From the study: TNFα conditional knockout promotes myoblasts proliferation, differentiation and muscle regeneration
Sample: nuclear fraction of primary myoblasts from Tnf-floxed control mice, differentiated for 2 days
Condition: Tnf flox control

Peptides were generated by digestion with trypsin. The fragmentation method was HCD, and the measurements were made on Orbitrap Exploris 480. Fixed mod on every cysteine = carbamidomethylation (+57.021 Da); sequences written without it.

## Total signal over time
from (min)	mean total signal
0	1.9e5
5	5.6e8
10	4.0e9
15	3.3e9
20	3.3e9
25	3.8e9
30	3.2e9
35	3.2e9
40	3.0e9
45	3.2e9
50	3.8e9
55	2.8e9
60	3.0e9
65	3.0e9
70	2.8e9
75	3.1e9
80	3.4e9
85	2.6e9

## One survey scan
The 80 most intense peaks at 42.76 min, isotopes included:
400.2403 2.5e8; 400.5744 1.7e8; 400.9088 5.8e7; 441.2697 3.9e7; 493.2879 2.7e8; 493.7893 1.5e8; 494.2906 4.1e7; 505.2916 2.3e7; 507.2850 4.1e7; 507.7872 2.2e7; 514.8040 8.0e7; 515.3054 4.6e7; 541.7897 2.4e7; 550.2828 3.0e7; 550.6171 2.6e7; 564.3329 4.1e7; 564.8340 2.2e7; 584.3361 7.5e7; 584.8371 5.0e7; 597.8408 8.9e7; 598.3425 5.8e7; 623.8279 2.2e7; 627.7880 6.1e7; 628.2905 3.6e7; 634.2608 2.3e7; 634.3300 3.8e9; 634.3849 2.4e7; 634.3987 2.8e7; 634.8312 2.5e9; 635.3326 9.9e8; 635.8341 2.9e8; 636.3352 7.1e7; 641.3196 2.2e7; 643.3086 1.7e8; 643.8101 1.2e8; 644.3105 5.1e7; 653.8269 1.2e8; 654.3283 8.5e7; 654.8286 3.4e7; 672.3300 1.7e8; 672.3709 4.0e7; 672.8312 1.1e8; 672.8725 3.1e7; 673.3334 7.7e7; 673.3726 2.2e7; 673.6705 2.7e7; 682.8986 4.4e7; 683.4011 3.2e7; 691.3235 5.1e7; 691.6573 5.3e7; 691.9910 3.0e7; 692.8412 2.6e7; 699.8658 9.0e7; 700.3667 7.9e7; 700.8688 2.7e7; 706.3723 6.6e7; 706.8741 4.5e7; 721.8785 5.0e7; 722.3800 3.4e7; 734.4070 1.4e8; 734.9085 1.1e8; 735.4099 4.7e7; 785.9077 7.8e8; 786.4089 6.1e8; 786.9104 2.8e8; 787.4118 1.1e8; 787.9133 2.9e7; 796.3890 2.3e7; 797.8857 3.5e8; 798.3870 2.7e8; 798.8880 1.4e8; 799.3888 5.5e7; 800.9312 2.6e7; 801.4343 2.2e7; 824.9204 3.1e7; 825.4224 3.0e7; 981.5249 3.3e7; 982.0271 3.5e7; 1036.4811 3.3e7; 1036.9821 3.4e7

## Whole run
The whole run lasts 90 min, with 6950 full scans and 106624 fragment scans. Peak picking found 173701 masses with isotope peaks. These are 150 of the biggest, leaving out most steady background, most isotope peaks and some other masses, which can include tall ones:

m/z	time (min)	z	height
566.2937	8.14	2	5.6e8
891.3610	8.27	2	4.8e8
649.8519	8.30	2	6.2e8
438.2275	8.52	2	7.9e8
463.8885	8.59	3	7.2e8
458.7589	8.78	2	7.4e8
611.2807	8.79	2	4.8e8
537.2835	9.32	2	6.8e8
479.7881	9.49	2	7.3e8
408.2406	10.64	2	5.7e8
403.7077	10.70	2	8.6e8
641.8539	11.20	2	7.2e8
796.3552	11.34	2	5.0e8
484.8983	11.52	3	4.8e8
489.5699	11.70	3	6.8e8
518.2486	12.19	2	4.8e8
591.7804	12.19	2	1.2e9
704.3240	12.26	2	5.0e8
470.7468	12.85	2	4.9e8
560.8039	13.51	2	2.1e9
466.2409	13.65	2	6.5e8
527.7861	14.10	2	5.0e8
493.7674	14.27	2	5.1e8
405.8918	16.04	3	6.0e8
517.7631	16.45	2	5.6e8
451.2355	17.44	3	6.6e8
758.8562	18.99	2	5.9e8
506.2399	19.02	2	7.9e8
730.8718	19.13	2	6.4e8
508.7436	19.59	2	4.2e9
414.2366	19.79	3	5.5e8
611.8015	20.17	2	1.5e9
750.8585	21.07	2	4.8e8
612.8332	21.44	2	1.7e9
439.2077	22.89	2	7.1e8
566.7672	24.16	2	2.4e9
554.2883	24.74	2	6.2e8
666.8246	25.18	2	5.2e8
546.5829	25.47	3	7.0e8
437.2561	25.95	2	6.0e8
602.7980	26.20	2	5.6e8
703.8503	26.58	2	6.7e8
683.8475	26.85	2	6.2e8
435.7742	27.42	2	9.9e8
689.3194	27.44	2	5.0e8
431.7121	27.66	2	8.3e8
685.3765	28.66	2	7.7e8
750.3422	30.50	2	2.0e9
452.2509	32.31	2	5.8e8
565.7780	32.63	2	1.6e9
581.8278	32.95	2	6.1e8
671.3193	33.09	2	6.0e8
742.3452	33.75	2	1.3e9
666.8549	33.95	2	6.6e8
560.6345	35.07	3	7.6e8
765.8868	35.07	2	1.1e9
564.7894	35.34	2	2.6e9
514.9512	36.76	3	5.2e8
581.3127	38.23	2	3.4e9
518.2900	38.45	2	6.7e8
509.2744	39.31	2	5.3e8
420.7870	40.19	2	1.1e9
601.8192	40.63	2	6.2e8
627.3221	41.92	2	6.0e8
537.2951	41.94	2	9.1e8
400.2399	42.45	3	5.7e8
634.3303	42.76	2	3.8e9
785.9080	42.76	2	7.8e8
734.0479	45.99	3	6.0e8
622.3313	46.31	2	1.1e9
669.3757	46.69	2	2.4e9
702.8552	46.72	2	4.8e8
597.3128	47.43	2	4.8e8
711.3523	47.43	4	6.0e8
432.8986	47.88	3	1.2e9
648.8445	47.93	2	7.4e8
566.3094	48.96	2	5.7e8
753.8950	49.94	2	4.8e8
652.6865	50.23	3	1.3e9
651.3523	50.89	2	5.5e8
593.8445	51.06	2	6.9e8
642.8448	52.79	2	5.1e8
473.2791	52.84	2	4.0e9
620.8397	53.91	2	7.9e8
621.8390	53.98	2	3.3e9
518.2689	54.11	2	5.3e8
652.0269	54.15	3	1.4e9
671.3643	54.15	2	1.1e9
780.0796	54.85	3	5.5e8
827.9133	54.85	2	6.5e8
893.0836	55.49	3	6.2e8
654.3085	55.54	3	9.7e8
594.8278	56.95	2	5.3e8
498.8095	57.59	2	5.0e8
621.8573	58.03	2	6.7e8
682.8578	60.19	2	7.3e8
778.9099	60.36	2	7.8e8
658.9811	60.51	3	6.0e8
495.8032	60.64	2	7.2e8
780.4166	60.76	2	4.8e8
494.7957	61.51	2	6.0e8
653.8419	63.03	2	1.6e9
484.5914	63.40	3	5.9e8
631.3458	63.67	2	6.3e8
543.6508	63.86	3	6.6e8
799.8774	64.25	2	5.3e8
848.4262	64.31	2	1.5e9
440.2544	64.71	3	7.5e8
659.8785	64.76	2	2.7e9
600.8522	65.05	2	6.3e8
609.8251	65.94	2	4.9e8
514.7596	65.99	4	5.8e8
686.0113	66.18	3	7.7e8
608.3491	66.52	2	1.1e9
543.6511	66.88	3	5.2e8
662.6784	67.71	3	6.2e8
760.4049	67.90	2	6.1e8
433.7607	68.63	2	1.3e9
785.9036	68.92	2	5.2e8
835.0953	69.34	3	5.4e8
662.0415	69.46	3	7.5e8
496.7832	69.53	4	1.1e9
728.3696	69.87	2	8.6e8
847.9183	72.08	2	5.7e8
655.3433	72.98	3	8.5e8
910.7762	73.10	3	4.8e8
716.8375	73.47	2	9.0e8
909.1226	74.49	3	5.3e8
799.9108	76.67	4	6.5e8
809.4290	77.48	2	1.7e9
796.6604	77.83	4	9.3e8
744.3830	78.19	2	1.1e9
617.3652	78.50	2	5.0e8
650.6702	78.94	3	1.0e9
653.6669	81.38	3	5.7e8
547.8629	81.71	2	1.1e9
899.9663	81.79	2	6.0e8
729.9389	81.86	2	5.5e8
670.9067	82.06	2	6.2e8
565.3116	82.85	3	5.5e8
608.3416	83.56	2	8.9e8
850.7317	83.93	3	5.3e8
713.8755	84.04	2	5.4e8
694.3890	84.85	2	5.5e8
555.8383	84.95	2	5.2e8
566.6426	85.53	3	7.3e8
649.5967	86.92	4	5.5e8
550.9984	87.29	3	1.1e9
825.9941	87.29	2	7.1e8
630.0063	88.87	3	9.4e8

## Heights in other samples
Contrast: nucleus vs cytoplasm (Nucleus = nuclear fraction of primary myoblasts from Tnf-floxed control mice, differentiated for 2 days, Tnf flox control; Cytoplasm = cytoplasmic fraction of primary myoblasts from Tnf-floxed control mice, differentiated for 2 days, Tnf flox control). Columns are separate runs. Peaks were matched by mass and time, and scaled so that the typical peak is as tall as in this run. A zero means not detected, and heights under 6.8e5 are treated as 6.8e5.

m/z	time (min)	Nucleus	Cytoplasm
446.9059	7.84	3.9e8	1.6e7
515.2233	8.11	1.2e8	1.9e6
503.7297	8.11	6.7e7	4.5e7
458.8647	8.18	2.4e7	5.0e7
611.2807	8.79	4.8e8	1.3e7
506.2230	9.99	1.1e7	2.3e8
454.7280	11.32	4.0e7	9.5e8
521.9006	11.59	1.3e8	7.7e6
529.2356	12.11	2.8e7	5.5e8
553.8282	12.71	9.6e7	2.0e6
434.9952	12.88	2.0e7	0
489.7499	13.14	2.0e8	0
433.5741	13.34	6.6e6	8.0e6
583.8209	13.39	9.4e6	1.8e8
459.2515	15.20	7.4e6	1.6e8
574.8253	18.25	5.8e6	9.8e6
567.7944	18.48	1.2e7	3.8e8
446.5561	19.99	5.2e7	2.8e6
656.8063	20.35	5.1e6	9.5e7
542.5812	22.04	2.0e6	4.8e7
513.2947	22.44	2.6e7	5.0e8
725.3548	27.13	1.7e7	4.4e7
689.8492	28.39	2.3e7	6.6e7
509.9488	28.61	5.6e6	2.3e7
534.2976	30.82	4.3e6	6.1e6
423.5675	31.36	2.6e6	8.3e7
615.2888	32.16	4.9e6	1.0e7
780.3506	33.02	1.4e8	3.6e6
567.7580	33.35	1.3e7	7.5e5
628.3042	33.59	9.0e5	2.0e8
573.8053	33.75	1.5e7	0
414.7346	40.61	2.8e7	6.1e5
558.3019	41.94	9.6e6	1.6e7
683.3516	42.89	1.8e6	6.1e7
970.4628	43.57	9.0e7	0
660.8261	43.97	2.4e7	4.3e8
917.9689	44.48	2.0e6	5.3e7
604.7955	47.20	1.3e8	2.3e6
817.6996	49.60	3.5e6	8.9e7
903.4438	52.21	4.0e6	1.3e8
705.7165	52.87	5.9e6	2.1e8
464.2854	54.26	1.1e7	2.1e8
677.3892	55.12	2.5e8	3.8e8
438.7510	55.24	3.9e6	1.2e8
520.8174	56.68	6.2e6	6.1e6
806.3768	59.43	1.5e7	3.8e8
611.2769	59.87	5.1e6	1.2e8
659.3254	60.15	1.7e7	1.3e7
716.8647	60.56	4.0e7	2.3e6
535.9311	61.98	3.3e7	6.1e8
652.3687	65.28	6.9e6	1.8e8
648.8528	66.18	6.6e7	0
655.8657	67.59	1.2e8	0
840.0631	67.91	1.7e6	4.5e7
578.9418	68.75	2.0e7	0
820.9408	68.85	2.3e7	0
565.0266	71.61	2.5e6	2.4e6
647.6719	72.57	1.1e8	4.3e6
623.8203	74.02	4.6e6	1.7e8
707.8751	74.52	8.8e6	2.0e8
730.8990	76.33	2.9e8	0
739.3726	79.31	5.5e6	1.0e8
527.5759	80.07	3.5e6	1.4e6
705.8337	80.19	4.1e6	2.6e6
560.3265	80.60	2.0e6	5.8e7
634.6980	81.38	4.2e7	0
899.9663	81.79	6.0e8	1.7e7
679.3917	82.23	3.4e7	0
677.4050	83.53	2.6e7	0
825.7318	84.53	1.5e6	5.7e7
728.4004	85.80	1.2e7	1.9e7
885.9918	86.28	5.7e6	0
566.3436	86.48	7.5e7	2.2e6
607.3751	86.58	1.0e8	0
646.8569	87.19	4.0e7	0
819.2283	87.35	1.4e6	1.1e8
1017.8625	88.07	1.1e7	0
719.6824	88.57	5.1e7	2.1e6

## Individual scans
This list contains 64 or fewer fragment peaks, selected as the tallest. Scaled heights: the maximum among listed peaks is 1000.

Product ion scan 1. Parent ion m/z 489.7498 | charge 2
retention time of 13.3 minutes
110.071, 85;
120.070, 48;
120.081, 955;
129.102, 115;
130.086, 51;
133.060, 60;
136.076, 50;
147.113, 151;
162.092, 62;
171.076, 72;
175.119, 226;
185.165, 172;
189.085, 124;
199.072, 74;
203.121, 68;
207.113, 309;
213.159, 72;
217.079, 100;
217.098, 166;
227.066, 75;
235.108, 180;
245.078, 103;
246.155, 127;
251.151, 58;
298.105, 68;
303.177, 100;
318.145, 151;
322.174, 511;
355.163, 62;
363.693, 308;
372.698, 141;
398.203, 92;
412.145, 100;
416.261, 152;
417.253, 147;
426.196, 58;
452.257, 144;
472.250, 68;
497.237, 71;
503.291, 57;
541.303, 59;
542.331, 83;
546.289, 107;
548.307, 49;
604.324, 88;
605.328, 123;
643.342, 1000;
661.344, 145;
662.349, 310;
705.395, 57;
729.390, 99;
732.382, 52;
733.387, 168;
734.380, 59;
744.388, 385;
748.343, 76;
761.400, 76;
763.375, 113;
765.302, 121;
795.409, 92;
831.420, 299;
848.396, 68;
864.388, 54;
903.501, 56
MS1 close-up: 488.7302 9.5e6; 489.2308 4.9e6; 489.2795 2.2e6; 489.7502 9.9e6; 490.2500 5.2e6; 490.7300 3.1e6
Peak annotations: 643.342 is y6+ | 120.081 is F immonium | 322.174 is y6++ | 744.388 is y7+ | 207.113 is a2+ | 363.693 is y7-H2O++ | 831.420 is y8+ | 235.108 is b2+ | 217.098 is b2-H2O+ | 318.145 is b3-H2O+ | 147.113 is y1+ | 372.698 is y7++ | 129.102 is y1-H2O+ | 546.289 is y5+ | 497.237 is internal PEQAA | 355.163 is internal PEQ | 426.196 is internal PEQA | 130.086 is y1-NH3+
Best candidate: FSTPEQAAK, firm
Further peaks fit a co-eluting peptide: EDAGGMIQR [z=2] - 175.119 is y1+ | 245.078 is b2+ | 303.177 is y2+ | 416.261 is y3+ | 604.324 is y5+ | 661.344 is y6+ | 732.382 is y7+

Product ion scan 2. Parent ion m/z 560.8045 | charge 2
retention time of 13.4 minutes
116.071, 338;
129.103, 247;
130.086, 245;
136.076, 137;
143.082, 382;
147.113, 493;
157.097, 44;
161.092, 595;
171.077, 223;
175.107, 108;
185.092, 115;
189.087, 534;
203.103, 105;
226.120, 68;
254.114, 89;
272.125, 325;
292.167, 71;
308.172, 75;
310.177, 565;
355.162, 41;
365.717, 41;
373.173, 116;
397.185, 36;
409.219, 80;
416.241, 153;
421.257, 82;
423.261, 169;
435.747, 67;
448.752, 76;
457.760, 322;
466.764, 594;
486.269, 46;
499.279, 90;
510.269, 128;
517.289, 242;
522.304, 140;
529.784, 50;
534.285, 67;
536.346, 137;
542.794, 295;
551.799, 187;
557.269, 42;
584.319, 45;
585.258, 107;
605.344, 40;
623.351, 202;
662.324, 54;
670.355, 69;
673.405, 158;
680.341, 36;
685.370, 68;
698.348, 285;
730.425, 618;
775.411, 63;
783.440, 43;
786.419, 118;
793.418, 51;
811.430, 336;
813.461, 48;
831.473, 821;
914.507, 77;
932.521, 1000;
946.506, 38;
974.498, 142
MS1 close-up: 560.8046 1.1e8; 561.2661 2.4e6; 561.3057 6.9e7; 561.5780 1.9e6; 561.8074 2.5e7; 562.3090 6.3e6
Peak annotations: 932.521 is y8+ | 831.473 is y7+ | 730.425 is y6+ | 161.092 is a2+ | 466.764 is y8++ | 310.177 is y2+ | 189.087 is b2+ | 147.113 is y1+ | 811.430 is b8+ | 272.125 is b3-H2O+ | 457.760 is y8-H2O++ | 698.348 is b7+ | 129.103 is y1-H2O+ | 130.086 is y1-NH3+ | 517.289 is y9++ | 171.077 is b2-H2O+ | 551.799 is p-H2O++ | 423.261 is y3+ | 673.405 is y5+ | 416.241 is y7++ | 974.498 is b9+ | 536.346 is y4+ | 136.076 is Y immonium | 373.173 is b4-H2O+ | 185.092 is internal TT-H2O | 175.107 is internal TT-CO | 585.258 is b6+ | 203.103 is internal TT | 421.257 is internal GHLI | 409.219 is internal TGHL | 914.507 is y8-H2O+ | 308.172 is internal GHL | 292.167 is y2-H2O+ | 670.355 is a7+ | 793.418 is b8-H2O+ | 813.461 is y7-H2O+ | 783.440 is a8+ | 557.269 is a6+ | 365.717 is y6++ | 946.506 is a9+ | 397.185 is internal TTGH | 680.341 is b7-H2O+
Best candidate: STTTGHLIYK, firm

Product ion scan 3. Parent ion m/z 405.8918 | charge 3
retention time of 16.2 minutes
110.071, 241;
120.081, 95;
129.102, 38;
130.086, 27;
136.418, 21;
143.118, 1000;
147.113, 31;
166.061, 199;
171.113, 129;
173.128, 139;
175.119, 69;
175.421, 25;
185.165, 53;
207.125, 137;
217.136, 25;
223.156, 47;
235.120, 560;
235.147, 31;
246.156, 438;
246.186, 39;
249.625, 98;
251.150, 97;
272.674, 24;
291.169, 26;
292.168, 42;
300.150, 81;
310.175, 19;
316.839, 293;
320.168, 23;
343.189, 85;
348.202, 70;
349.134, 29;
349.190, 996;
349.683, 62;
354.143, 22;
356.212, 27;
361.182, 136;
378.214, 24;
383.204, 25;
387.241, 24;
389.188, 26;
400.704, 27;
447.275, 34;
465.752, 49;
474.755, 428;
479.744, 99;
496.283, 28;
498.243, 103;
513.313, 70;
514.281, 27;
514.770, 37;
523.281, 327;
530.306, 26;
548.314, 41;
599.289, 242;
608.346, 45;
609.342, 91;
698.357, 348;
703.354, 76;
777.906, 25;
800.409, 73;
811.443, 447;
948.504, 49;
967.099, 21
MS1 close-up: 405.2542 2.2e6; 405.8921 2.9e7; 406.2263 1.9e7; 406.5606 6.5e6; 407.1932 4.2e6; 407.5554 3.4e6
Peak annotations: 143.118 is a2+ | 349.190 is y9+++ | 235.120 is internal PH | 811.443 is y7+ | 246.156 is y2+ | 474.755 is y8++ | 698.357 is y6+ | 523.281 is y9++ | 316.839 is y8+++ | 599.289 is y5+ | 110.071 is H immonium | 207.125 is internal PH-CO | 361.182 is y3+ | 171.113 is b2+ | 498.243 is y4+ | 249.625 is y4++ | 251.150 is internal HL | 300.150 is y5++ | 348.202 is internal IPH | 175.119 is y1+ | 349.683 is y6++ | 948.504 is y8+ | 465.752 is y8-H2O++ | 223.156 is internal HL-CO | 514.770 is y9-NH3++ | 447.275 is internal PHLV | 514.281 is y9-H2O++ | 354.143 is internal THD
Best candidate: GIPHLVTHDAR, firm

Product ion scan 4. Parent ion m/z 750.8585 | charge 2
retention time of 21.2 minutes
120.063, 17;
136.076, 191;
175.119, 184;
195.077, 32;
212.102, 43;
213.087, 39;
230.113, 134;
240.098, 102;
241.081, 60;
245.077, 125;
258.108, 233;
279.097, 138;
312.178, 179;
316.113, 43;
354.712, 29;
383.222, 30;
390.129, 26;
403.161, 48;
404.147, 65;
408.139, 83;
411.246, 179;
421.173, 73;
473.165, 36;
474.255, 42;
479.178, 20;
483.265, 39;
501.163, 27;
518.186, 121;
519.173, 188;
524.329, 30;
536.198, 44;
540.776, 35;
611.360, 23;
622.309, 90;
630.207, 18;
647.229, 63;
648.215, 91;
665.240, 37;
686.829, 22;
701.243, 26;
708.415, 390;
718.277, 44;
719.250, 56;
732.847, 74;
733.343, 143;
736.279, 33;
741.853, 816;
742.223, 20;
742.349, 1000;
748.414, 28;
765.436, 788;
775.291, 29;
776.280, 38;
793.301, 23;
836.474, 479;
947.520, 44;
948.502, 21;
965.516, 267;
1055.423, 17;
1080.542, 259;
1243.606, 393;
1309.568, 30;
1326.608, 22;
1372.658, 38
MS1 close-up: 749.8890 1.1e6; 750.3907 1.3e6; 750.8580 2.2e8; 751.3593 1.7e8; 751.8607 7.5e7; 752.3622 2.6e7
Peak annotations: 742.349 is p-NH3++ | 741.853 is p-H2O++ | 765.436 is y7+ | 836.474 is y8+ | 1243.606 is y11+ | 708.415 is y6+ | 965.516 is y9+ | 1080.542 is y10+ | 258.108 is b2+ | 136.076 is Y immonium | 519.173 is b4-NH3+ | 175.119 is y1+ | 312.178 is y2+ | 411.246 is y3+ | 279.097 is internal YD | 230.113 is a2+ | 245.077 is internal DE | 518.186 is b4-H2O+ | 240.098 is b2-H2O+ | 648.215 is b5-NH3+ | 622.309 is y11++ | 408.139 is internal EYD | 421.173 is b3+ | 404.147 is b3-NH3+ | 647.229 is b5-H2O+ | 241.081 is b2-NH3+ | 719.250 is b6-NH3+ | 403.161 is b3-H2O+ | 536.198 is b4+ | 316.113 is internal DEA | 474.255 is y9-H2O++ | 483.265 is y9++ | 1372.658 is y12+ | 776.280 is b7-NH3+ | 665.240 is b5+ | 540.776 is y10++ | 736.279 is b6+ | 524.329 is y4+ | 383.222 is y7++ | 1309.568 is b12-NH3+ | 354.712 is y6++ | 775.291 is b7-H2O+ | 748.414 is y7-NH3+ | 390.129 is internal EYD-H2O | 611.360 is y5+ | 793.301 is b7+ | 1326.608 is b12+ | 686.829 is y12++ | 479.178 is internal YDEA
Best candidate: QEYDEAGPSIVHR, firm

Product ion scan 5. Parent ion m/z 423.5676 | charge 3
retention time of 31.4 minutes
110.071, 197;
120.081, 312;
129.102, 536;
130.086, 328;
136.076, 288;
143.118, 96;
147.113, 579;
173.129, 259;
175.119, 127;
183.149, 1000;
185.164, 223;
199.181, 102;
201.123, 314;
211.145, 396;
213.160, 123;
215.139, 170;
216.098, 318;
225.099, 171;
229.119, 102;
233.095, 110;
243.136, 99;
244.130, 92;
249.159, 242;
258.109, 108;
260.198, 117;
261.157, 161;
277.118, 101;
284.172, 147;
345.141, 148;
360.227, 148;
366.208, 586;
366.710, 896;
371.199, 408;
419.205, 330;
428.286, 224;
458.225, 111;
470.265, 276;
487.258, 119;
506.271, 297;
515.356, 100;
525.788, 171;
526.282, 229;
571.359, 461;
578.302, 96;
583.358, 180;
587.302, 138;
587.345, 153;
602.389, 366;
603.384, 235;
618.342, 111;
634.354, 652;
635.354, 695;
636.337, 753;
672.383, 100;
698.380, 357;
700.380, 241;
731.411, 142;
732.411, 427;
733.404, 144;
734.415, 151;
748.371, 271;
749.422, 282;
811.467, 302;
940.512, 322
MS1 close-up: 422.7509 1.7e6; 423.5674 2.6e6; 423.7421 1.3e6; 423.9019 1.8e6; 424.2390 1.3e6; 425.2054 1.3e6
Peak annotations: 147.113 is y1+ | 129.102 is y1-H2O+ | 371.199 is y3+ | 698.380 is y6+ | 130.086 is y1-NH3+ | 940.512 is y8+ | 201.123 is b2+ | 811.467 is y7+ | 470.265 is y4+ | 173.129 is a2+ | 526.282 is y9-NH3++ | 110.071 is H immonium | 583.358 is y5+ | 525.788 is y9-H2O++ | 345.141 is internal SQE | 284.172 is y2+ | 458.225 is b4+ | 578.302 is y10++
Best candidate: LSQELDLVSHK, firm

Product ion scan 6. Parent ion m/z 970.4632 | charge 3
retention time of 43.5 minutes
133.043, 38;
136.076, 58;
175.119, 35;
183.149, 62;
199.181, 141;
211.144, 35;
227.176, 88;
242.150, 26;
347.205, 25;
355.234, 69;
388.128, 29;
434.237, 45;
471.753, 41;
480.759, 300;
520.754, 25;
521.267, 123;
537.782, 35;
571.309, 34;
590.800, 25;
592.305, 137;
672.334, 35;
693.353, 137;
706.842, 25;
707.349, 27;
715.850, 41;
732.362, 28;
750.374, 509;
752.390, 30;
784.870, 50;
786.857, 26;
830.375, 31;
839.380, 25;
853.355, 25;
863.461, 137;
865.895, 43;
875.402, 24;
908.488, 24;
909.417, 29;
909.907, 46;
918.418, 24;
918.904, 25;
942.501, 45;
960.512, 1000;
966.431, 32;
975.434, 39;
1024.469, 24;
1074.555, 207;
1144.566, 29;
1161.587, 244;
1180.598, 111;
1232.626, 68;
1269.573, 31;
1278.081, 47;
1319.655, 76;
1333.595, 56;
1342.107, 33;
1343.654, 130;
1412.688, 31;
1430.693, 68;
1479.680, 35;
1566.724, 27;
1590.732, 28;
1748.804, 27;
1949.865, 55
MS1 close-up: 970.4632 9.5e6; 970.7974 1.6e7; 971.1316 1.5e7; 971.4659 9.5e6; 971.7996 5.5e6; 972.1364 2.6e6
Peak annotations: 960.512 is y10+ | 750.374 is y8+ | 480.759 is y10++ | 1161.587 is y12+ | 1074.555 is y11+ | 199.181 is a2+ | 693.353 is y7+ | 592.305 is y6+ | 863.461 is y9+ | 1343.654 is b12+ | 521.267 is y5+ | 1180.598 is b11+ | 227.176 is b2+ | 1319.655 is y14+ | 355.234 is b3+ | 1430.693 is b13+ | 1232.626 is y13+ | 183.149 is internal PL-CO | 136.076 is Y immonium | 1333.595 is y26-NH3++ | 1949.865 is b18+ | 1278.081 is y25++ | 909.907 is b17-NH3++ | 434.237 is y4+ | 942.501 is y10-H2O+ | 865.895 is b16-H2O++ | 471.753 is y10-H2O++ | 715.850 is b13++ | 975.434 is b18++ | 133.043 is C(cam) immonium | 211.144 is internal PL | 672.334 is b12++ | 537.782 is y11++ | 1479.680 is y15+ | 175.119 is y1+ | 571.309 is b5+ | 1342.107 is y26++ | 966.431 is b18-H2O++ | 1412.688 is b13-H2O+ | 830.375 is b15-H2O++ | 1269.573 is y25-NH3++ | 909.417 is b17-H2O++ | 1144.566 is y12-NH3+ | 1590.732 is b14+ | 732.362 is y8-H2O+ | 707.349 is b13-H2O++ iso1 | 1748.804 is b16+ | 1566.724 is y16+ | 786.857 is b14-H2O++ | 242.150 is internal LQ | 590.800 is b11++ | 839.380 is b15++ | 347.205 is y3+ | 706.842 is b13-H2O++ | 908.488 is b8+ | 918.418 is b17++
Best candidate: ILQTDLSHSGQYSCSASNPLGTASSTAR, firm

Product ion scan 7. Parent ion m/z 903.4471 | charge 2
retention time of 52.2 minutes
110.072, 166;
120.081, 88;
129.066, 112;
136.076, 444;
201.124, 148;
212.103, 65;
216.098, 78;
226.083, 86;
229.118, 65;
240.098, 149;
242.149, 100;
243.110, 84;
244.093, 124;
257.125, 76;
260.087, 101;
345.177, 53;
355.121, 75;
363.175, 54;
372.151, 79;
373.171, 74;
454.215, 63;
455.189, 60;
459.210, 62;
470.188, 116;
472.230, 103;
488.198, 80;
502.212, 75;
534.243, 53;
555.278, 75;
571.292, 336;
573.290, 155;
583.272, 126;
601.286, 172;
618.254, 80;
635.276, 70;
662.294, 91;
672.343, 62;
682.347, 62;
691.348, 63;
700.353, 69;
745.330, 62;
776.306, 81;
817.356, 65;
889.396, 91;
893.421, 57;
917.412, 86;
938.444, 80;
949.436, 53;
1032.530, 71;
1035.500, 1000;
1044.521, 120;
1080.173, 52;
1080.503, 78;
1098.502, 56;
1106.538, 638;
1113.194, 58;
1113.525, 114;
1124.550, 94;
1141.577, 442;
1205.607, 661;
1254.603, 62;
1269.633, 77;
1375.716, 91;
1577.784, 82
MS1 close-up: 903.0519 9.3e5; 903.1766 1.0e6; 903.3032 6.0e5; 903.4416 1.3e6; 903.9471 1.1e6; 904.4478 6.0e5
Peak annotations: 1035.500 is y9+ | 1205.607 is y11+ | 1106.538 is y10+ | 136.076 is Y immonium | 601.286 is b6+ | 573.290 is a6+ | 201.124 is a2+ | 583.272 is b6-H2O+ | 470.188 is b5-H2O+ | 260.087 is internal SDG | 1375.716 is y13+ | 1577.784 is y15+ | 938.444 is y8+ | 488.198 is b5+ | 373.171 is internal SDGI | 700.353 is b7+ | 229.118 is b2+ | 682.347 is b7-H2O+
Best candidate: EVSDGIVAPGYEEEALK, good

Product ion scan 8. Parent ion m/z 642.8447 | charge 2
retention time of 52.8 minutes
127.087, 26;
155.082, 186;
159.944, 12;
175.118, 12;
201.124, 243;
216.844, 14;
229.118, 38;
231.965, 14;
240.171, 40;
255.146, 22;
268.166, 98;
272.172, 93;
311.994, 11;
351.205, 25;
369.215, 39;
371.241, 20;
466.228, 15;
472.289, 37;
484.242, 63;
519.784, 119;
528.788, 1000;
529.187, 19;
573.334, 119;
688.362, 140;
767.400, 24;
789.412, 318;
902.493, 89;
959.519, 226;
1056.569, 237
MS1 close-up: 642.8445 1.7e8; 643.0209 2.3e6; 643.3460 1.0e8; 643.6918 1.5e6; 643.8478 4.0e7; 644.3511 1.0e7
Peak annotations: 528.788 is y10++ | 789.412 is y7+ | 201.124 is a2+ | 1056.569 is y10+ | 959.519 is y9+ | 155.082 is internal PG | 688.362 is y6+ | 519.784 is y10-H2O++ | 573.334 is y5+ | 268.166 is internal IPG | 272.172 is y2+ | 902.493 is y8+ | 484.242 is internal PGLTD | 369.215 is internal PGLT | 229.118 is b2+ | 472.289 is y4+ | 127.087 is internal PG-CO | 255.146 is y2-NH3+ | 371.241 is y3+ | 175.118 is y1+
Best candidate: DIPGLTDTTVPR, firm

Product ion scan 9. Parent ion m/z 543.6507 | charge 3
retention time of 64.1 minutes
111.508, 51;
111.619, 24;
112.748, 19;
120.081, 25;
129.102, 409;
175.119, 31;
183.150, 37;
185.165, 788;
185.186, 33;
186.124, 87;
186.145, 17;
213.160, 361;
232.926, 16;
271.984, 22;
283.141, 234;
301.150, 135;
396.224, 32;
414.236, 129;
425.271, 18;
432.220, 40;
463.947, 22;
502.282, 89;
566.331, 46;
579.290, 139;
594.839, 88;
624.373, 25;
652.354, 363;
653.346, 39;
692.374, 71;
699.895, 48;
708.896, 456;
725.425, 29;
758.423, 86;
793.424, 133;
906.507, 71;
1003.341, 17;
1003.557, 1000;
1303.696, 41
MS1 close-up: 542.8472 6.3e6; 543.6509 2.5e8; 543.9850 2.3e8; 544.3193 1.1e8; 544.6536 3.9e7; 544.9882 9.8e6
Peak annotations: 1003.557 is y8+ | 185.165 is a2+ | 708.896 is y12++ | 652.354 is y11++ | 213.160 is b2+ | 579.290 is y4+ | 301.150 is internal N[Deamidated]GK | 793.424 is y6+ | 414.236 is internal IN[Deamidated]GK | 502.282 is y8++ | 594.839 is y10++ | 186.124 is internal GK | 758.423 is y13++ | 906.507 is y7+ | 692.374 is y5+ | 699.895 is y12-H2O++ | 566.331 is y9++ | 1303.696 is y11+ | 432.220 is y3+ | 175.119 is y1+ | 120.081 is F immonium
Best candidate: LVIN[Deamidated]GKPITIFQER, firm

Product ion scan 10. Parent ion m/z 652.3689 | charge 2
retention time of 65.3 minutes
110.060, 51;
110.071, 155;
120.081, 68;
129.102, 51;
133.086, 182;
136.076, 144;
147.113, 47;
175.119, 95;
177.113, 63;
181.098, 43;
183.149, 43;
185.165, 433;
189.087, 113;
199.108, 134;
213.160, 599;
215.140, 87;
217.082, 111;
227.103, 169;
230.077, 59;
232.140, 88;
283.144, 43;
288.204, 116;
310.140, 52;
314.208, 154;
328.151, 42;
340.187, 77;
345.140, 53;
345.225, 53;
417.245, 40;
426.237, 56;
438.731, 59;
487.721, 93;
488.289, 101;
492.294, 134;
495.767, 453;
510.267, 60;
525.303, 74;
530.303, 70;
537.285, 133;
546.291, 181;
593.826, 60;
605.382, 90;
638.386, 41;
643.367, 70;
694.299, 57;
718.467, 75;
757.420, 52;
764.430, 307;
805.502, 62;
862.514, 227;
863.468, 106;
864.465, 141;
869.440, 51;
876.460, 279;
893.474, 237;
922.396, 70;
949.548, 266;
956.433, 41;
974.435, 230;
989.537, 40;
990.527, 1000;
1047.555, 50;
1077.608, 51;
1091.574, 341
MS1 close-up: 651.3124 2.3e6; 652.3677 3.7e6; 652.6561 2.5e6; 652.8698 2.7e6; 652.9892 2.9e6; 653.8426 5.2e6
Peak annotations: 990.527 is y8+ | 213.160 is b2+ | 495.767 is y8++ | 185.165 is a2+ | 1091.574 is y9+ | 764.430 is y6+ | 893.474 is y7+ | 546.291 is y9++ | 227.103 is internal PE | 314.208 is b3+ | 136.076 is Y immonium | 199.108 is internal TP | 537.285 is y9-H2O++ | 288.204 is y2+ | 175.119 is y1+ | 215.140 is internal LT | 340.187 is internal PEL | 643.367 is p-H2O++ | 593.826 is y10-H2O++ | 438.731 is y7-NH3++ | 310.140 is internal TPE-H2O | 181.098 is internal TP-H2O | 328.151 is internal TPE | 417.245 is y3+
Best candidate: VLTPELYAELR, firm

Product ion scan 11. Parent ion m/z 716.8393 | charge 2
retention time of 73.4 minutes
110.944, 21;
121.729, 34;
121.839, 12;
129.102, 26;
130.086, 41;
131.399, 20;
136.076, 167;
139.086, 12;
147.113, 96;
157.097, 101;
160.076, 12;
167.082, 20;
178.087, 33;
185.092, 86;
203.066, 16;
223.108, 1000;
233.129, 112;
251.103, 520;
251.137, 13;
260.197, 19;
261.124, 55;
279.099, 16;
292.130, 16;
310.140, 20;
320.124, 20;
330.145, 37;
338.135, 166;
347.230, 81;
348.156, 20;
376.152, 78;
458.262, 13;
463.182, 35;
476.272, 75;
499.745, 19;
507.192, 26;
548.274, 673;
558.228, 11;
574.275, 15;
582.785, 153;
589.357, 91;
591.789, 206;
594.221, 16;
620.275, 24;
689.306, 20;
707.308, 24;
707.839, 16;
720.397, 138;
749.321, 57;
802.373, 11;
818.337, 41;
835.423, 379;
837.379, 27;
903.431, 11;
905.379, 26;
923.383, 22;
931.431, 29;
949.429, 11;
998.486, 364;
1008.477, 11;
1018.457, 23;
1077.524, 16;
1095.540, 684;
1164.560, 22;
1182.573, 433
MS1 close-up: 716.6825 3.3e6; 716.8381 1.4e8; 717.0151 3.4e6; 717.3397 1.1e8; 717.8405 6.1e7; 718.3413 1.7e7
Peak annotations: 223.108 is a2+ | 1095.540 is y9+ | 548.274 is y9++ | 251.103 is b2+ | 1182.573 is y10+ | 835.423 is y7+ | 998.486 is y8+ | 591.789 is y10++ | 136.076 is Y immonium | 338.135 is b3+ | 582.785 is y10-H2O++ | 720.397 is y6+ | 233.129 is internal PY-CO | 157.097 is internal SP-CO | 147.113 is y1+ | 589.357 is y5+ | 185.092 is internal SP | 347.230 is y3+ | 376.152 is internal PYD | 476.272 is y4+ | 749.321 is internal PYDMLE | 261.124 is internal PY | 130.086 is y1-NH3+ | 330.145 is internal YSP-H2O | 463.182 is internal SPYD | 129.102 is y1-H2O+ | 507.192 is internal PYDM | 620.275 is internal PYDML | 1164.560 is y10-H2O+ | 320.124 is b3-H2O+ | 310.140 is a3+ | 167.082 is internal SP-H2O | 348.156 is internal YSP | 499.745 is y8++ | 260.197 is y2+ | 279.099 is internal YD | 707.839 is p-H2O++ | 1077.524 is y9-H2O+ | 458.262 is y4-H2O+
Best candidate: SYSPYDMLESIK, firm

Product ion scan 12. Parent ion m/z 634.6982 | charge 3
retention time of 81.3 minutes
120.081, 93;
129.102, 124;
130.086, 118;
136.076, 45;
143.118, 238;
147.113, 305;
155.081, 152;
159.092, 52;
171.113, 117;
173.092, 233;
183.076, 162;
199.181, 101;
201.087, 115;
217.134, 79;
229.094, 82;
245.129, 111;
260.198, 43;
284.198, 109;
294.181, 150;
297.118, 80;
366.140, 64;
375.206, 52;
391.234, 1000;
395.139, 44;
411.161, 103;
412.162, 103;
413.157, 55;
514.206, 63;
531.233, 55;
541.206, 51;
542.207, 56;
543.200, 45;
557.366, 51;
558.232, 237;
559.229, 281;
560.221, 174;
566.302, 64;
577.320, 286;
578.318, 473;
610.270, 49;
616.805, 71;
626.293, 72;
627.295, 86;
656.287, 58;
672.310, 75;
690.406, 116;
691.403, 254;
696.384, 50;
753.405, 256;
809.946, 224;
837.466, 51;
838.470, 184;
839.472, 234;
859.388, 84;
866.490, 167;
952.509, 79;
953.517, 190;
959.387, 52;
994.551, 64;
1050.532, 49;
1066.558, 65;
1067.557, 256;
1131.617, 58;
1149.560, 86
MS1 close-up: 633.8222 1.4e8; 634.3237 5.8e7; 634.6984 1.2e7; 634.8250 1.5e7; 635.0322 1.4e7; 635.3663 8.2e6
Peak annotations: 147.113 is y1+ | 753.405 is y12++ | 143.118 is a2+ | 839.472 is y7-H2O+ | 809.946 is y13++ | 866.490 is y14++ | 129.102 is y1-H2O+ | 130.086 is y1-NH3+ | 171.113 is b2+ | 284.198 is b3+ | 120.081 is F immonium | 566.302 is y9++ | 994.551 is y8+ | 1131.617 is y9+ | 159.092 is W immonium | 375.206 is internal INF | 557.366 is y5+ | 696.384 is y11++ | 260.198 is y2+
Best candidate: GLLINFIHHNWPSLLK, firm

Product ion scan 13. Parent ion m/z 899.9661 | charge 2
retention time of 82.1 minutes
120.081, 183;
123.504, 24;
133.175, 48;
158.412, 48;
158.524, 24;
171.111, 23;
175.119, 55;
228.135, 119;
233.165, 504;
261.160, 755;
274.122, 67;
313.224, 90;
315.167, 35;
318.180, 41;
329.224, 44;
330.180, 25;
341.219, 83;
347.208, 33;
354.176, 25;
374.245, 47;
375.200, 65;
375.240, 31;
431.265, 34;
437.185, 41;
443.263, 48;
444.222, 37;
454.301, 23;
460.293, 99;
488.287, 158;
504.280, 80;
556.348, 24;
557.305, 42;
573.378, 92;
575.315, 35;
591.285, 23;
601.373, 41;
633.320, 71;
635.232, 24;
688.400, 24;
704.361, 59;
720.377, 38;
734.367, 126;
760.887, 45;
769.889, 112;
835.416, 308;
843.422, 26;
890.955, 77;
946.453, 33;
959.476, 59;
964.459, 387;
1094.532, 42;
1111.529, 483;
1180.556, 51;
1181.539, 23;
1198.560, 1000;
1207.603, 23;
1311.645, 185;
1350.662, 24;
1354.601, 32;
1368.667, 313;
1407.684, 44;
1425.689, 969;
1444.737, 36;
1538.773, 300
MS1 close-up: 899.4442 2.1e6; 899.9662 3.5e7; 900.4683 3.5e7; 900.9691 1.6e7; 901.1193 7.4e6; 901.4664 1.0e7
Peak annotations: 1198.560 is y10+ | 1425.689 is y13+ | 261.160 is b2+ | 233.165 is a2+ | 1111.529 is y9+ | 964.459 is y8+ | 1368.667 is y12+ | 835.416 is y7+ | 1538.773 is y14+ | 1311.645 is y11+ | 120.081 is F immonium | 488.287 is b5+ | 734.367 is y6+ | 228.135 is internal IGG | 769.889 is y14++ | 460.293 is a5+ | 573.378 is a6+ | 341.219 is internal IGGL | 504.280 is y4+ | 890.955 is p-H2O++ | 633.320 is y5+ | 175.119 is y1+ | 1180.556 is y10-H2O+ | 374.245 is b3+ | 760.887 is y14-H2O++ | 1407.684 is y13-H2O+ | 601.373 is b6+ | 318.180 is internal FIG | 315.167 is internal GGLS | 431.265 is b4+ | 946.453 is y8-H2O+ | 375.240 is y3+ | 843.422 is y15++ | 1350.662 is y12-H2O+ | 688.400 is b7+ | 1181.539 is y10-NH3+
Best candidate: LFIGGLSFETTEESLR, firm

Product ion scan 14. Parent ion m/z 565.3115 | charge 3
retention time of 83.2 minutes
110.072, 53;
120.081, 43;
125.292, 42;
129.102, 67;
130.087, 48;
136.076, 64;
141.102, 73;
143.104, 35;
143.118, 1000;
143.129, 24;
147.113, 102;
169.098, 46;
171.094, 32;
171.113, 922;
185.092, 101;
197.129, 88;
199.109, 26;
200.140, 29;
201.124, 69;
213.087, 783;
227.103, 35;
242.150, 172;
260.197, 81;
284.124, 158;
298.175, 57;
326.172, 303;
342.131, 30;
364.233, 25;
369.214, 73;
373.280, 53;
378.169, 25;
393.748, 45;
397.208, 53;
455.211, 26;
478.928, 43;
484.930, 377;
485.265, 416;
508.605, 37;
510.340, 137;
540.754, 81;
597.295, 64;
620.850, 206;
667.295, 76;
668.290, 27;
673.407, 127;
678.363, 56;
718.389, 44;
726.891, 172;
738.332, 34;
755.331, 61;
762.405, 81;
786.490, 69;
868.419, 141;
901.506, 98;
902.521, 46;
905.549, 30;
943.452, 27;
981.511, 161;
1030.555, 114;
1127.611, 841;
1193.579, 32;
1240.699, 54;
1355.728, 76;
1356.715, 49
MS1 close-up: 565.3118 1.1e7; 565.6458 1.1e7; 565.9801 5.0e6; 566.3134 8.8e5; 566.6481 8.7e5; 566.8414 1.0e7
Peak annotations: 143.118 is a2+ | 171.113 is b2+ | 1127.611 is y9+ | 213.087 is internal PD | 485.265 is y12+++ iso1 | 484.930 is y12+++ | 326.172 is internal PDL | 620.850 is y10++ | 726.891 is y12++ | 242.150 is b3+ | 284.124 is internal APD | 510.340 is y4+ | 673.407 is y5+ | 1030.555 is y8+ | 147.113 is y1+ | 185.092 is internal PD-CO | 901.506 is y7+ | 762.405 is y13++ | 260.197 is y2+ | 667.295 is internal PDLPED | 1355.728 is y11+ | 141.102 is internal AP-CO | 786.490 is y6+ | 129.102 is y1-H2O+ | 136.076 is Y immonium | 755.331 is internal PEDLYH | 678.363 is y11++ | 1240.699 is y10+ | 373.280 is y3+ | 397.208 is internal LAPD | 110.072 is H immonium | 130.087 is y1-NH3+ | 169.098 is internal AP | 393.748 is y6++ | 508.605 is y13+++ | 227.103 is internal PE | 342.131 is internal PED | 199.109 is internal PE-CO | 455.211 is internal DLPE | 364.233 is internal HLI
Best candidate: GLAPDLPEDLYHLIK, firm

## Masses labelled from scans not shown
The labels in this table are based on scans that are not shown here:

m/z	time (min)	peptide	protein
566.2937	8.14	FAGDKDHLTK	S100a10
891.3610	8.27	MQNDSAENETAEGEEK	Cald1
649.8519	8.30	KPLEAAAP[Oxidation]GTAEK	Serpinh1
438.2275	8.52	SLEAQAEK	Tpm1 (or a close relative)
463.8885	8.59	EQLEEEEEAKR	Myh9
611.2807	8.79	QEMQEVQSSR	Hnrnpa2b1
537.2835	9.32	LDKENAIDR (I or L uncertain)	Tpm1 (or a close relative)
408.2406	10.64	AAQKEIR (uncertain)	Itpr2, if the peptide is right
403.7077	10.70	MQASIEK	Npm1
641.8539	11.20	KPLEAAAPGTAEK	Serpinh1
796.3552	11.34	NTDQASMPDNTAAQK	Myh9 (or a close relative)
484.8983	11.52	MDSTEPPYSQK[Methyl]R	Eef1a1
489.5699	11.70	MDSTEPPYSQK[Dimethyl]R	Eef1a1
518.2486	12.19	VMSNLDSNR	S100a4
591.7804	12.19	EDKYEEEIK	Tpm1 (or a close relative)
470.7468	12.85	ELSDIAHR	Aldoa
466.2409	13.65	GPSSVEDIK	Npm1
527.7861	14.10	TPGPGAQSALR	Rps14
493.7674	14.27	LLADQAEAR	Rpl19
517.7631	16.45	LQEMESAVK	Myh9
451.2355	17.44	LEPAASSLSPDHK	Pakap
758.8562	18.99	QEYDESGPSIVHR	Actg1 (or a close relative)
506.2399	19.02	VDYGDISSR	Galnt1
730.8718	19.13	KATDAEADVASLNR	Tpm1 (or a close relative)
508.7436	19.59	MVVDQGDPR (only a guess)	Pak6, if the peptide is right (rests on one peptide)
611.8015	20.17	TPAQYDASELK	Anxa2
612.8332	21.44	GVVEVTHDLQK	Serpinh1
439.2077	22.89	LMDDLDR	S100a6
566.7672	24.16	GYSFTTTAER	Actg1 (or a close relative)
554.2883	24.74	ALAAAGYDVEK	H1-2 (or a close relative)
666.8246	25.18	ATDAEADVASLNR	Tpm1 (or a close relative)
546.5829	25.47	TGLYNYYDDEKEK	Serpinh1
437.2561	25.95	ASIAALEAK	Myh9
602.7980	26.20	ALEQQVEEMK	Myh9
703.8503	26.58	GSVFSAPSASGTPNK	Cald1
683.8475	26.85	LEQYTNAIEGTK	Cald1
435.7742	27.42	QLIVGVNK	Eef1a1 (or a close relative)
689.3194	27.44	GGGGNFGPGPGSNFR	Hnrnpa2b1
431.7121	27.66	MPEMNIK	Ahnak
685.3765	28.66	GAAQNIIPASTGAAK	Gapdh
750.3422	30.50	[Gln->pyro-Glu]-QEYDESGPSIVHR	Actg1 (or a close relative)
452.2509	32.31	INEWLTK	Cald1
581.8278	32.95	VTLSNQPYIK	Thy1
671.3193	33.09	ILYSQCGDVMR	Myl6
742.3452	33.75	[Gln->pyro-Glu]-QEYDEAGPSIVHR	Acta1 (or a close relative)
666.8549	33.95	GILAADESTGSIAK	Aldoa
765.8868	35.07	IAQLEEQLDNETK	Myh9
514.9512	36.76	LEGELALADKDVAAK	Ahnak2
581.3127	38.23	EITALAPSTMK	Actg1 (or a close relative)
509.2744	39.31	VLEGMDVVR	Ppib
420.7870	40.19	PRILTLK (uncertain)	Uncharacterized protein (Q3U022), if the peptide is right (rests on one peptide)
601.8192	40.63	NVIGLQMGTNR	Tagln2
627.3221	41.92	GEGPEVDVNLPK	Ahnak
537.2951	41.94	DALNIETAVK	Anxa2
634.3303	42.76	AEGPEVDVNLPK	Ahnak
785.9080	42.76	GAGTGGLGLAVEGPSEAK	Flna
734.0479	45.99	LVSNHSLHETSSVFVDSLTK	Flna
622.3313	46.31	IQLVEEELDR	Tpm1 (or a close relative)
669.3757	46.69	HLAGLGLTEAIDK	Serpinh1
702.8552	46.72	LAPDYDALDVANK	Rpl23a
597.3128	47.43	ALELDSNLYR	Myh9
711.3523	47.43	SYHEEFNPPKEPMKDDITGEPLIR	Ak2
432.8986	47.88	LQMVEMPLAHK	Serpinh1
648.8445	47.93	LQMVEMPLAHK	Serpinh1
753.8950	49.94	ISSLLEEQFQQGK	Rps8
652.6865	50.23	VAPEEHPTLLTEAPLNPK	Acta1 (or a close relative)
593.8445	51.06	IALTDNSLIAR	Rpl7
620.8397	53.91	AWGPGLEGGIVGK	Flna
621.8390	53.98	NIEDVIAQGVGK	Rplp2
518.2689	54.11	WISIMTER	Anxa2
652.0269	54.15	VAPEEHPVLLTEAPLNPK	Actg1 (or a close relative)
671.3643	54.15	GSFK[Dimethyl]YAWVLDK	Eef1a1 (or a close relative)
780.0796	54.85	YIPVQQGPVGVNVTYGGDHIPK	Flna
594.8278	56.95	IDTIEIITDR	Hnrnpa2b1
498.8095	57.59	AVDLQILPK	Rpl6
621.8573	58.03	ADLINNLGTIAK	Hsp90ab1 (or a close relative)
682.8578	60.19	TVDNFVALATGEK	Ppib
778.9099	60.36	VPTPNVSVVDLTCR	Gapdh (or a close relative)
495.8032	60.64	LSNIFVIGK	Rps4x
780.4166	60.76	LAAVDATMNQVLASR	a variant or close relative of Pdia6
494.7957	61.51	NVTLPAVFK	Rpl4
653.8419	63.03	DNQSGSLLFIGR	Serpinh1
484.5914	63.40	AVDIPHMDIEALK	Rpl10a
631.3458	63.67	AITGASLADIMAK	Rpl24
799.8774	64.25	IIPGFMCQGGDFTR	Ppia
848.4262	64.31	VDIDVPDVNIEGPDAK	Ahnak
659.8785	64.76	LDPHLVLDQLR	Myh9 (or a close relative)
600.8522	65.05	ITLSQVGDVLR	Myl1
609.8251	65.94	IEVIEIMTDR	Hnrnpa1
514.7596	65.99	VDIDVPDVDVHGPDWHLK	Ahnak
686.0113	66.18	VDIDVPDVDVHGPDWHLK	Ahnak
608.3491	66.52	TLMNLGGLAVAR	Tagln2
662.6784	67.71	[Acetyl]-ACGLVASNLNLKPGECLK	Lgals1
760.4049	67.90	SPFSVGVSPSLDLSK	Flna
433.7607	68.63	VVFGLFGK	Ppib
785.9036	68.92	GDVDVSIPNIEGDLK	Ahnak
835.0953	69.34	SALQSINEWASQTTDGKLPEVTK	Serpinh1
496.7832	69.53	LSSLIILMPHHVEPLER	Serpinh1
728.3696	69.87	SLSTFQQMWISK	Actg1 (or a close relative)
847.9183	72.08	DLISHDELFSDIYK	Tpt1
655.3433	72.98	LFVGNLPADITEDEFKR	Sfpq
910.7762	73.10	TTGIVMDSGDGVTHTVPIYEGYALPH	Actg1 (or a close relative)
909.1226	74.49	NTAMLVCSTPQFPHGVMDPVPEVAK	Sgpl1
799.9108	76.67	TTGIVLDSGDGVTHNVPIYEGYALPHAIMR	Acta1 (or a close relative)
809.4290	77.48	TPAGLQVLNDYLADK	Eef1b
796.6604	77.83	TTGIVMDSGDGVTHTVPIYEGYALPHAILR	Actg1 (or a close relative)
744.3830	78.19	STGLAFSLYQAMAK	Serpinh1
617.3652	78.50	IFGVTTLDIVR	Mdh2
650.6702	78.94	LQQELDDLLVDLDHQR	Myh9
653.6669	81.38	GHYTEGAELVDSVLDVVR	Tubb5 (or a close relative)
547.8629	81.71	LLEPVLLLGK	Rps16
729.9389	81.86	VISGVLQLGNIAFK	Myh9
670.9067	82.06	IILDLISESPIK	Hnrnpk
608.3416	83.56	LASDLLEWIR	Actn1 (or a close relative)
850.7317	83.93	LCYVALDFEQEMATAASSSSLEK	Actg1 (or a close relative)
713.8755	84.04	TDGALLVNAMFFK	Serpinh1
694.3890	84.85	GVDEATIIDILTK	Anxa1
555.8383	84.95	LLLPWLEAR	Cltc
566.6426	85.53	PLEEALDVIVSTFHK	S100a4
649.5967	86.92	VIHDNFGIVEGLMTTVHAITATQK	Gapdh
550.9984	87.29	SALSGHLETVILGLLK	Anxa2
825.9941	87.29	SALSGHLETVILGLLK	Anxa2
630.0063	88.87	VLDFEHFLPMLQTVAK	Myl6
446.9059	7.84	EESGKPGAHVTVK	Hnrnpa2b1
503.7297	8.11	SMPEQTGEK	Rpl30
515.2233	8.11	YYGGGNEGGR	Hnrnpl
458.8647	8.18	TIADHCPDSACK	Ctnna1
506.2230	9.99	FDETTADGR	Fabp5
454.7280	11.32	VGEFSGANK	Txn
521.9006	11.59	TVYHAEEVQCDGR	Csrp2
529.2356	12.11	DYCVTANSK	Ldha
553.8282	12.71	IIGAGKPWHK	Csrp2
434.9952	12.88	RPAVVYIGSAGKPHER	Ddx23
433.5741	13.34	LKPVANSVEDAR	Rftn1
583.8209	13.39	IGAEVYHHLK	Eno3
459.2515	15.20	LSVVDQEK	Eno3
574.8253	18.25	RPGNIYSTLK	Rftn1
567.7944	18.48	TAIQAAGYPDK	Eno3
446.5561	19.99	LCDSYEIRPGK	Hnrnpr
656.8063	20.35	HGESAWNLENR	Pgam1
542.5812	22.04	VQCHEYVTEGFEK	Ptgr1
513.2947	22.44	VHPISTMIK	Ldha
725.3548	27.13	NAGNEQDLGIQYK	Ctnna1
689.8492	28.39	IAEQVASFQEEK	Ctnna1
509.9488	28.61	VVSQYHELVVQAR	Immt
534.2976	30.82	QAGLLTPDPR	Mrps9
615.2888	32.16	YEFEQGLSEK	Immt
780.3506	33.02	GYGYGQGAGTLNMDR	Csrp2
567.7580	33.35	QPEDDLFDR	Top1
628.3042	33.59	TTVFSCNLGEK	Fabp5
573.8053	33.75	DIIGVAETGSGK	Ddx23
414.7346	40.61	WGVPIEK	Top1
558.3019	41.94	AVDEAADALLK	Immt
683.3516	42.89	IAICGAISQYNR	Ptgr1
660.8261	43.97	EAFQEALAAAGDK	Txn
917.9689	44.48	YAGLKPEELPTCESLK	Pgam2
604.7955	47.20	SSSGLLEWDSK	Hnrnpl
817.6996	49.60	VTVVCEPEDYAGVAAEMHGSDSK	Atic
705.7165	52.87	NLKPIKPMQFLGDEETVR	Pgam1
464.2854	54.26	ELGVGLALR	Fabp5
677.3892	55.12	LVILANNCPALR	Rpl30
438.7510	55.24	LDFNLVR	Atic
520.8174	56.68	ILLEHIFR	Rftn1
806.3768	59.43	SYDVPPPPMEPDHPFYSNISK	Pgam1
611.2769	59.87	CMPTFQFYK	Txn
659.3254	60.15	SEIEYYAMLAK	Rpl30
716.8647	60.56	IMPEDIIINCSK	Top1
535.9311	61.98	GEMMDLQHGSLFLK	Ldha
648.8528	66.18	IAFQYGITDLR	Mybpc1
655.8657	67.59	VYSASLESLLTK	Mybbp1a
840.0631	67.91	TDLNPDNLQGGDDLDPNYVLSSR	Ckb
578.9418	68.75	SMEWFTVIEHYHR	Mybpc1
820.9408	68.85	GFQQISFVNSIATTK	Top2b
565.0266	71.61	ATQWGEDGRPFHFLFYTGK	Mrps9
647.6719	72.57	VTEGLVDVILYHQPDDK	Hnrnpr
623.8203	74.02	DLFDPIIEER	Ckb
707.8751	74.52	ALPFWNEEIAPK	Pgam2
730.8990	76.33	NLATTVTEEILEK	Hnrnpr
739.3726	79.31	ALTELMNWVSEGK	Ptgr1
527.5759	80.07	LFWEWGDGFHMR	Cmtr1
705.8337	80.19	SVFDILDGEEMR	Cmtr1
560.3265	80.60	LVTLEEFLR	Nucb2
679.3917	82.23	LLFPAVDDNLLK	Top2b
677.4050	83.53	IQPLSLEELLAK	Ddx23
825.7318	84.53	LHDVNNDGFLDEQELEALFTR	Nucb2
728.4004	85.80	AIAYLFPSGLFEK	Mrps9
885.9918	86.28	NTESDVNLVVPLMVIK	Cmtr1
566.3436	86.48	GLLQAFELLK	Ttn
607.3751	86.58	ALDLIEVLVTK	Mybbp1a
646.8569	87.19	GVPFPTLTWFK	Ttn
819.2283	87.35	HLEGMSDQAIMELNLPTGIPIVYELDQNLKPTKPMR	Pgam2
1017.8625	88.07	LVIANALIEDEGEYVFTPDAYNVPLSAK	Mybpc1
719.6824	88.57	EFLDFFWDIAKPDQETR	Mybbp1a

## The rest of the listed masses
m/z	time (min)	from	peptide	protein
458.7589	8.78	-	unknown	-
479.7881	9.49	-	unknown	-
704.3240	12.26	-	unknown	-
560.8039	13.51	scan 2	STTTGHLIYK	Eef1a1 (or a close relative)
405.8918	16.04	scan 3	GIPHLVTHDAR	Rps4x
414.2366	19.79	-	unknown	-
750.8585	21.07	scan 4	QEYDEAGPSIVHR	Acta1 (or a close relative)
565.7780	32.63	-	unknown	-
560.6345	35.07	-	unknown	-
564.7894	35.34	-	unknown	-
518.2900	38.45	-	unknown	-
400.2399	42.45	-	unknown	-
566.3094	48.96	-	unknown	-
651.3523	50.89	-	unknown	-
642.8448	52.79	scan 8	DIPGLTDTTVPR	Rps6
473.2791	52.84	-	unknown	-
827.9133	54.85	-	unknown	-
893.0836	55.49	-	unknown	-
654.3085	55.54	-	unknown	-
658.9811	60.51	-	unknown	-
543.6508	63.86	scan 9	LVIN[Deamidated]GKPITIFQER	Gapdh
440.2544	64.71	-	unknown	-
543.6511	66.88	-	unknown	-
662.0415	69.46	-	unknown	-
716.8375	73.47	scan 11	SYSPYDMLESIK	Anxa2
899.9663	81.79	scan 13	LFIGGLSFETTEESLR	Hnrnpa2b1
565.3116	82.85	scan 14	GLAPDLPEDLYHLIK	Rps13
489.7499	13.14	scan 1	FSTPEQAAK	Hnrnpl
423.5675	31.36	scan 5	LSQELDLVSHK	Nucb2
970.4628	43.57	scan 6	ILQTDLSHSGQYSCSASNPLGTASSTAR	Ttn
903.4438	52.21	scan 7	EVSDGIVAPGYEEEALK	Atic
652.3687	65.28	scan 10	VLTPELYAELR	Ckb
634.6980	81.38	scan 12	GLLINFIHHNWPSLLK	Top2b

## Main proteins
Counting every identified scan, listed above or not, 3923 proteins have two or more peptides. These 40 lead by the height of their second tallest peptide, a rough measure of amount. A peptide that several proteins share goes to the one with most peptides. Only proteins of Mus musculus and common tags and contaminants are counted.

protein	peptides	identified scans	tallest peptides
Actin, cytoplasmic 2 (Actg1, P63260) (or a close relative)	124	813	3.4e9 2.4e9 2.3e9
Serpin H1 (Serpinh1, P19324)	109	488	2.4e9 1.7e9 1.6e9
AHNAK nucleoprotein (Ahnak, E9Q616)	280	710	3.8e9 1.5e9 8.3e8
Actin, alpha skeletal muscle (Acta1, P68134)	52	212	1.3e9 1.3e9 9.9e8
Elongation factor 1-alpha 1 (Eef1a1, P10126)	66	338	2.1e9 1.2e9 1.1e9
Myosin-9 (Myh9, Q8VDD5)	199	810	2.7e9 1.1e9 1.0e9
Annexin A2 (Anxa2, P07356)	59	213	1.5e9 1.1e9 9.1e8
Tropomyosin alpha-1 chain (Tpm1, P58771)	40	154	1.2e9 1.1e9 7.9e8
Filamin-A (Flna, Q8BTM8)	186	580	7.9e8 7.8e8 6.1e8
Glyceraldehyde-3-phosphate dehydrogenase (Gapdh, P16858)	38	129	7.8e8 7.7e8 6.6e8
Peptidyl-prolyl cis-trans isomerase B (Ppib, P24369)	21	93	1.3e9 7.3e8 5.3e8
Nucleophosmin (Npm1, Q61937)	21	98	8.6e8 6.5e8 4.0e8
Caldesmon 1 (Cald1, E9QA16)	57	173	6.7e8 6.2e8 5.8e8
Transgelin-2 (Tagln2, Q9WVA4)	20	94	1.1e9 6.2e8 5.9e8
Myosin light polypeptide 6 (Myl6, Q60605)	19	107	9.4e8 6.0e8 5.2e8
Small ribosomal subunit protein eS4 (Rps4x, P62702)	24	60	7.2e8 6.0e8 2.4e8
Heterogeneous nuclear ribonucleoproteins A2/B1 (Hnrnpa2b1, O88569)	33	123	6.0e8 5.3e8 5.0e8
Fructose-bisphosphate aldolase A (Aldoa, P05064)	46	155	6.6e8 4.9e8 3.2e8
Protein S100-A4 (S100a4, P07091)	5	22	7.3e8 4.8e8 4.6e8
Collagen alpha-1(I) chain (Col1a1, P11087)	81	328	4.9e8 4.7e8 4.6e8
ADP/ATP translocase 1 (Slc25a4, P48962)	27	79	7.5e8 4.6e8 4.2e8
Alpha-actinin-1 (Actn1, Q7TPR4)	88	245	8.9e8 4.4e8 4.3e8
Heat shock protein HSP 90-beta (Hsp90ab1, P11499)	41	91	6.7e8 4.3e8 2.7e8
Large ribosomal subunit protein uL1 (Rpl10a, P53026)	19	46	5.9e8 4.2e8 3.4e8
Heterogeneous nuclear ribonucleoprotein A1 (Hnrnpa1, P49312)	26	96	4.9e8 4.1e8 2.7e8
Annexin A1 (Anxa1, P10107)	30	64	5.5e8 4.1e8 3.0e8
Ubiquitin-ribosomal protein eS31 fusion protein (Rps27a, P62983)	10	32	5.0e8 4.1e8 1.3e8
Large ribosomal subunit protein uL10 (Rplp0, P14869)	14	39	4.2e8 4.0e8 3.6e8
Histone H1.2 (H1-2, P15864)	9	21	6.2e8 4.0e8 3.1e8
Large ribosomal subunit protein uL4 (Rpl4, Q9D8E6)	35	100	6.0e8 3.9e8 3.4e8
Heterogeneous nuclear ribonucleoprotein A3 (Hnrnpa3, Q8BG05)	28	76	4.6e8 3.9e8 2.5e8
Small ribosomal subunit protein eS8 (Rps8, P62242)	12	33	4.8e8 3.9e8 2.1e8
Large ribosomal subunit protein uL29 (Rpl35, Q6ZWV7)	6	14	4.0e8 3.9e8 7.1e7
Heat shock cognate 71 kDa protein (Hspa8, P63017)	48	171	4.3e8 3.7e8 3.4e8
Small ribosomal subunit protein eS19 (Rps19, Q9CZX8)	13	32	4.4e8 3.7e8 2.7e8
Annexin A6 (Anxa6, P14824)	59	160	9.6e8 3.6e8 3.2e8
Cytoskeleton-associated protein 4 (Ckap4, Q8BMK4)	39	118	3.9e8 3.6e8 3.3e8
Tropomyosin alpha-4 chain (Tpm4, Q6IRU2)	22	70	3.7e8 3.6e8 3.1e8
Small ribosomal subunit protein eS25 (Rps25, P62852)	8	24	4.2e8 3.6e8 2.5e8
Thy-1 membrane glycoprotein (Thy1, P01831)	11	33	6.1e8 3.5e8 1.8e8

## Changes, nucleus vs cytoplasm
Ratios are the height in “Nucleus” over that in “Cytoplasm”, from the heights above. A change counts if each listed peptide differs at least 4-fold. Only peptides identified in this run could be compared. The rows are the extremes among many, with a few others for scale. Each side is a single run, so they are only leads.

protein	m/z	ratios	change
Myb-binding protein 1A (Mybbp1a, Q7TPV4)	655.8657, 607.3751, 719.6824	over 180, over 150, 24	up in Nucleus
Heterogeneous nuclear ribonucleoprotein L (Hnrnpl, Q8R081)	489.7499, 604.7955, 515.2233	over 290, 57, 63	up in Nucleus
Titin (Ttn, A2ASS6)	970.4628, 566.3436, 646.8569	over 130, 34, over 59	up in Nucleus
DNA topoisomerase 2-beta (Top2b, Q64511)	634.6980, 679.3917, 820.9408	over 62, over 50, over 34	up in Nucleus, not detected in Cytoplasm
Cysteine and glycine-rich protein 2 (Csrp2, P97314)	780.3506, 521.9006, 553.8282	39, 17, 48	up in Nucleus
Heterogeneous nuclear ribonucleoproteins A2/B1 (Hnrnpa2b1, O88569)	899.9663, 611.2807, 446.9059	35, 37, 24	up in Nucleus
Probable ATP-dependent RNA helicase DDX23 (Ddx23, D3Z0M9)	677.4050, 434.9952, 573.8053	over 38, over 29, over 22	up in Nucleus, not detected in Cytoplasm
Myosin-binding protein C, slow-type (Mybpc1, Q6P6L5)	648.8528, 578.9418, 1017.8625	over 97, over 29, over 16	up in Nucleus, not detected in Cytoplasm
Heterogeneous nuclear ribonucleoprotein Q (Hnrnpr, Q8VHM5)	730.8990, 647.6719, 446.5561	over 430, 26, 19	up in Nucleus
DNA topoisomerase 1 (Top1, Q04750)	716.8647, 414.7346, 567.7580	17, over 41, 17	up in Nucleus
Cap-specific mRNA (nucleoside-2'-O-)-methyltransferase 1 (Cmtr1, Q9DBC3)	885.9918, 705.8337, 527.5759	over 8.4, 1.6, 2.5	no clear difference
Large ribosomal subunit protein eL30 (Rpl30, P62889)	677.3892, 503.7297, 659.3254	0.66, 1.49, 1.3	no clear difference
Raftlin (Rftn1, Q6A0D4)	433.5741, 520.8174, 574.8253	0.82, 1, 0.59	no clear difference
Small ribosomal subunit protein uS9m (Mrps9, Q9D7N3)	728.4004, 534.2976, 565.0266	0.63, 0.7, 1	no clear difference
MICOS complex subunit Mic60 (Immt, Q8CAQ8)	558.3019, 509.9488, 615.2888	0.6, 0.24, 0.49	no clear difference
Catenin alpha-1 (Ctnna1, P26231)	458.8647, 689.8492, 725.3548	0.48, 0.35, 0.39	no clear difference
L-lactate dehydrogenase A chain (Ldha, P06151)	535.9311, 529.2356, 513.2947	0.054, 0.051, 0.052	down in Nucleus
Fatty acid-binding protein 5 (Fabp5, Q05816)	464.2854, 506.2230, 628.3042	0.052, 0.048, 0.0045	down in Nucleus
Beta-enolase (Eno3, P21550)	567.7944, 583.8209, 459.2515	0.032, 0.052, 0.046	down in Nucleus
Thioredoxin (Txn, P10639)	454.7280, 660.8261, 611.2769	0.042, 0.056, 0.043	down in Nucleus
Prostaglandin reductase 1 (Ptgr1, Q91YR9)	739.3726, 542.5812, 683.3516	0.055, 0.042, 0.03	down in Nucleus
Phosphoglycerate mutase 1 (Pgam1, Q9DBJ1)	806.3768, 705.7165, 656.8063	0.039, 0.028, 0.054	down in Nucleus
Creatine kinase B-type (Ckb, Q04447)	652.3687, 623.8203, 840.0631	0.038, 0.027, 0.038	down in Nucleus
Phosphoglycerate mutase 2 (Pgam2, O70250)	707.8751, 917.9689, 819.2283	0.044, 0.038, 0.013	down in Nucleus
Bifunctional purine biosynthesis protein ATIC (Atic, Q9CWJ9)	903.4438, 438.7510, 817.6996	0.031, 0.033, 0.039	down in Nucleus
Nucleobindin-2 (Nucb2, P81117)	423.5675, 560.3265, 825.7318	0.031, 0.034, 0.026	down in Nucleus